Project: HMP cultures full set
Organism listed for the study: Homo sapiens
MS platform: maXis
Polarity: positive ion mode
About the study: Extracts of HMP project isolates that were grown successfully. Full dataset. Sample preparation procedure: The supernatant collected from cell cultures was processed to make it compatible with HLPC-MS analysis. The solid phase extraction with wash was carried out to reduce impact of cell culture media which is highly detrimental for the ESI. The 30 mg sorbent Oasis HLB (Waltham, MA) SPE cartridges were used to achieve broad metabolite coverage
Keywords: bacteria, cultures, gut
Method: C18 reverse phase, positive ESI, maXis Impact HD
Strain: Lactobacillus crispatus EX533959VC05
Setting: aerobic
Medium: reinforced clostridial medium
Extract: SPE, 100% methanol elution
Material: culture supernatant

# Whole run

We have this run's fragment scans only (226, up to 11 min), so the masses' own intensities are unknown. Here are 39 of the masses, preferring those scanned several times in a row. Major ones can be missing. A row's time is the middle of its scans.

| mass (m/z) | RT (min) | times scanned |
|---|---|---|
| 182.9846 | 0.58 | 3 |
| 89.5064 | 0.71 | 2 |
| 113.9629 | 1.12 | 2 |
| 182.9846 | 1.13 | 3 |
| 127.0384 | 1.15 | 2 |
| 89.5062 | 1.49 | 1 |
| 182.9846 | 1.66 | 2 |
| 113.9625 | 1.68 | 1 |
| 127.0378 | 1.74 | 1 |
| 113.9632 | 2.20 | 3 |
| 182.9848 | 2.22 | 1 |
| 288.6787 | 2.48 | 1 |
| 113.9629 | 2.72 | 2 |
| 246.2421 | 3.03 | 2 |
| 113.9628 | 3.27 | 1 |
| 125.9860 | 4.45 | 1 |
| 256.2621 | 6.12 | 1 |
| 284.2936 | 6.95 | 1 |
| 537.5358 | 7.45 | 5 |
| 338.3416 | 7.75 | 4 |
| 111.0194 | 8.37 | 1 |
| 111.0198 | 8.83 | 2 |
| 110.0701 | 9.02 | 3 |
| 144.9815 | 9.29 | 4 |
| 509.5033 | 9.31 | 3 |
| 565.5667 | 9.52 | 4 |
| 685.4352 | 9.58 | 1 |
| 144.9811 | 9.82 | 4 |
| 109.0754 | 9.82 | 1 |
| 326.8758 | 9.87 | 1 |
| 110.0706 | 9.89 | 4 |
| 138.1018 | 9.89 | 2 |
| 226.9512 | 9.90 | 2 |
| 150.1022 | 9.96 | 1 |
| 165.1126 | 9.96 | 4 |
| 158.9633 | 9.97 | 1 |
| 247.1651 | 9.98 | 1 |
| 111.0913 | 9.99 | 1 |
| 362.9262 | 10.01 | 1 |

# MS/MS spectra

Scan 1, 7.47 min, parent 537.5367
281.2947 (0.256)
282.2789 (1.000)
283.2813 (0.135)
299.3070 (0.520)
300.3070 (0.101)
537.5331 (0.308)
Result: Tentatively N-[2-(hexadecanoylamino)ethyl]hexadecanamide, CCCCCCCCCCCCCCCC(=O)NCCNC(=O)CCCCCCCCCCCCCCC or a related isomer (C34H68N2O2, [M+H]+). Estimated probability 0.68.
Fragment ions: 281.2947 C18H37N2+; 282.2789 C18H36NO+; 299.3070 C18H39N2O+; 537.5331 precursor

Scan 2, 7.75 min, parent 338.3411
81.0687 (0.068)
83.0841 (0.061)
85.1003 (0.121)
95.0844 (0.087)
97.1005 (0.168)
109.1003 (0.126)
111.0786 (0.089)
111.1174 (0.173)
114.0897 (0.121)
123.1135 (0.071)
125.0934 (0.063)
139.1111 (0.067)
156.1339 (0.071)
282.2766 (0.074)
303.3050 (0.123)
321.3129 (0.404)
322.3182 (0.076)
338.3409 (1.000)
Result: Ion C22H44NO+, likely [M+H]+ of C22H43NO; structure open. Estimated probability 0.96. Likely class: Fatty Acyls.
Fragment ions: 81.0687 C6H9+; 83.0841 C6H11+; 85.1003 C6H13+; 95.0844 C7H11+; 97.1005 C7H13+; 109.1003 C8H13+; 111.1174 C8H15+; 139.1111 C9H15O+; 282.2766 C18H36NO+ (C4H8 lost); 303.3050 C22H39+ (H2O + NH3 lost); 321.3129 C22H41O+ (NH3 lost); 338.3409 precursor

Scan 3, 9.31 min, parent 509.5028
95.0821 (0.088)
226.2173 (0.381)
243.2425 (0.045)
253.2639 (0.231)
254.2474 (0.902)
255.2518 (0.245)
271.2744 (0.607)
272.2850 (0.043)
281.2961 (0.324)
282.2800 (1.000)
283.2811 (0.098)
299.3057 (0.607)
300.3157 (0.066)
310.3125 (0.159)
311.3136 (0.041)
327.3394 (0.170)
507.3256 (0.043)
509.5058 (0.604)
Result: Ion C32H65N2O2+, likely [M+H]+ of C32H64N2O2; structure open. Estimated probability 0.93.
Candidates for C32H64N2O2 [M+H]+, with the chance of each: 0.50 N-[2-(tetradecanoylamino)ethyl]hexadecanamide, CCCCCCCCCCCCCCCC(=O)NCCNC(=O)CCCCCCCCCCCCC; 0.50 none of these
Fragment ions: 226.2173 C14H28NO+; 243.2425 C14H31N2O+; 253.2639 C16H33N2+; 254.2474 C16H32NO+; 271.2744 C16H35N2O+; 281.2961 C18H37N2+; 282.2800 C18H36NO+; 299.3057 C18H39N2O+; 509.5058 precursor

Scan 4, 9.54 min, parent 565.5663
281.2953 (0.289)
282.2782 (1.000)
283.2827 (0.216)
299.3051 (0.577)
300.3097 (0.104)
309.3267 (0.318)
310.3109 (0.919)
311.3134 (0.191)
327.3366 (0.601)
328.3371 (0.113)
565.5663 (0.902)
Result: Likely N-[2-(hexadecanoylamino)ethyl]octadecanamide, CCCCCCCCCCCCCCCCCC(=O)NCCNC(=O)CCCCCCCCCCCCCCC or a close isomer (C36H72N2O2, [M+H]+). Estimated probability 0.73.
Fragment ions: 281.2953 C18H37N2+; 282.2782 C18H36NO+; 299.3051 C18H39N2O+; 309.3267 C20H41N2+; 310.3109 C20H40NO+; 327.3366 C20H43N2O+; 565.5663 precursor

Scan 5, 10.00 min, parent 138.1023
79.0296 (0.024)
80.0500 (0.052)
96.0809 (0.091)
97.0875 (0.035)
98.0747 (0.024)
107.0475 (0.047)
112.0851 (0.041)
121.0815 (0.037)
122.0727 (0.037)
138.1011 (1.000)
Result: Ion C7H12N3+, likely [M+H]+ of C7H11N3; structure open. Estimated probability 0.91.
Candidates for C7H11N3 [M+H]+, with the chance of each: 0.28 4,5,6-trimethylpyrimidin-2-amine, Cc1nc(N)nc(C)c1C; 0.72 none of these
Fragment ions: 79.0296 C4H3N2+ (C3H9N lost); 80.0500 C5H6N+ (C2H6N2 lost); 96.0809 C6H10N+ (CH2N2 lost); 138.1011 precursor

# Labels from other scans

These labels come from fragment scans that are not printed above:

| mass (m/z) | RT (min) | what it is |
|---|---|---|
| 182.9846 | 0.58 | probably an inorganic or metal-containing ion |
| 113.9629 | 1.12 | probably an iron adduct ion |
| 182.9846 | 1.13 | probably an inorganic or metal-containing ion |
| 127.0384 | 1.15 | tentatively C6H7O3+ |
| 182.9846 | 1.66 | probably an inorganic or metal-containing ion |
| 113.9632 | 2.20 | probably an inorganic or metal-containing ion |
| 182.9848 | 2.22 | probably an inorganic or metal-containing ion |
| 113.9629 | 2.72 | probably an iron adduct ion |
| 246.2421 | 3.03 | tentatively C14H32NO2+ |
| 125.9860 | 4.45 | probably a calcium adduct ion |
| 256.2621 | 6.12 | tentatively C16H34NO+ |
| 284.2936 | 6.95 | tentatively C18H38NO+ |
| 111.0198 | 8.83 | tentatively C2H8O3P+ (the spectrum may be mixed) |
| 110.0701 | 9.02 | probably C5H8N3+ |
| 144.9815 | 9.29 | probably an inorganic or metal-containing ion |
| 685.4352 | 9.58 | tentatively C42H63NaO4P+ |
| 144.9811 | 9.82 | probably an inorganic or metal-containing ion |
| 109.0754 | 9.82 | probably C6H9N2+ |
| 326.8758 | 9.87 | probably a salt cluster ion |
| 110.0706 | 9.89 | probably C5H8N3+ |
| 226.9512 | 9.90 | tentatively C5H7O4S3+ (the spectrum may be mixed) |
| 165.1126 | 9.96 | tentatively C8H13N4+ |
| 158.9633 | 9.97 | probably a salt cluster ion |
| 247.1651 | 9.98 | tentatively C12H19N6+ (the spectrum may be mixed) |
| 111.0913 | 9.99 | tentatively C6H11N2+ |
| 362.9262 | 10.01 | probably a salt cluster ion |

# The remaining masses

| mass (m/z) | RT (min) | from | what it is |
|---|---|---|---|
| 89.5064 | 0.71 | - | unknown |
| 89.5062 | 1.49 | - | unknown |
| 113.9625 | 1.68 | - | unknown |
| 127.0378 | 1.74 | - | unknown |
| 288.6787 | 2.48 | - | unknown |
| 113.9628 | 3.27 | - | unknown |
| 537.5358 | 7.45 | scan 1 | tentatively N-[2-(hexadecanoylamino)ethyl]hexadecanamide or an isomer, C34H68N2O2 [M+H]+, usually a lab contaminant |
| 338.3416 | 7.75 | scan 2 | probably C22H43NO [M+H]+ |
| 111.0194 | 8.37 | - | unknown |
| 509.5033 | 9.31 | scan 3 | probably C32H64N2O2 [M+H]+ |
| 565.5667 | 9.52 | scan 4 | likely N-[2-(hexadecanoylamino)ethyl]octadecanamide or an isomer, C36H72N2O2 [M+H]+, usually a lab contaminant |
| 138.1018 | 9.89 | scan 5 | probably C7H11N3 [M+H]+ |
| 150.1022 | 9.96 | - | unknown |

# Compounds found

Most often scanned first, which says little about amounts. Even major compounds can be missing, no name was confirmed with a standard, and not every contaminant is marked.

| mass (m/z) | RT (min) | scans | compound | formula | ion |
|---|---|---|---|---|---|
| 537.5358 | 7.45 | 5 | tentatively N-[2-(hexadecanoylamino)ethyl]hexadecanamide or an isomer, usually a lab contaminant | C34H68N2O2 | [M+H]+ |
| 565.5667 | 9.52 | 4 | likely N-[2-(hexadecanoylamino)ethyl]octadecanamide or an isomer, usually a lab contaminant | C36H72N2O2 | [M+H]+ |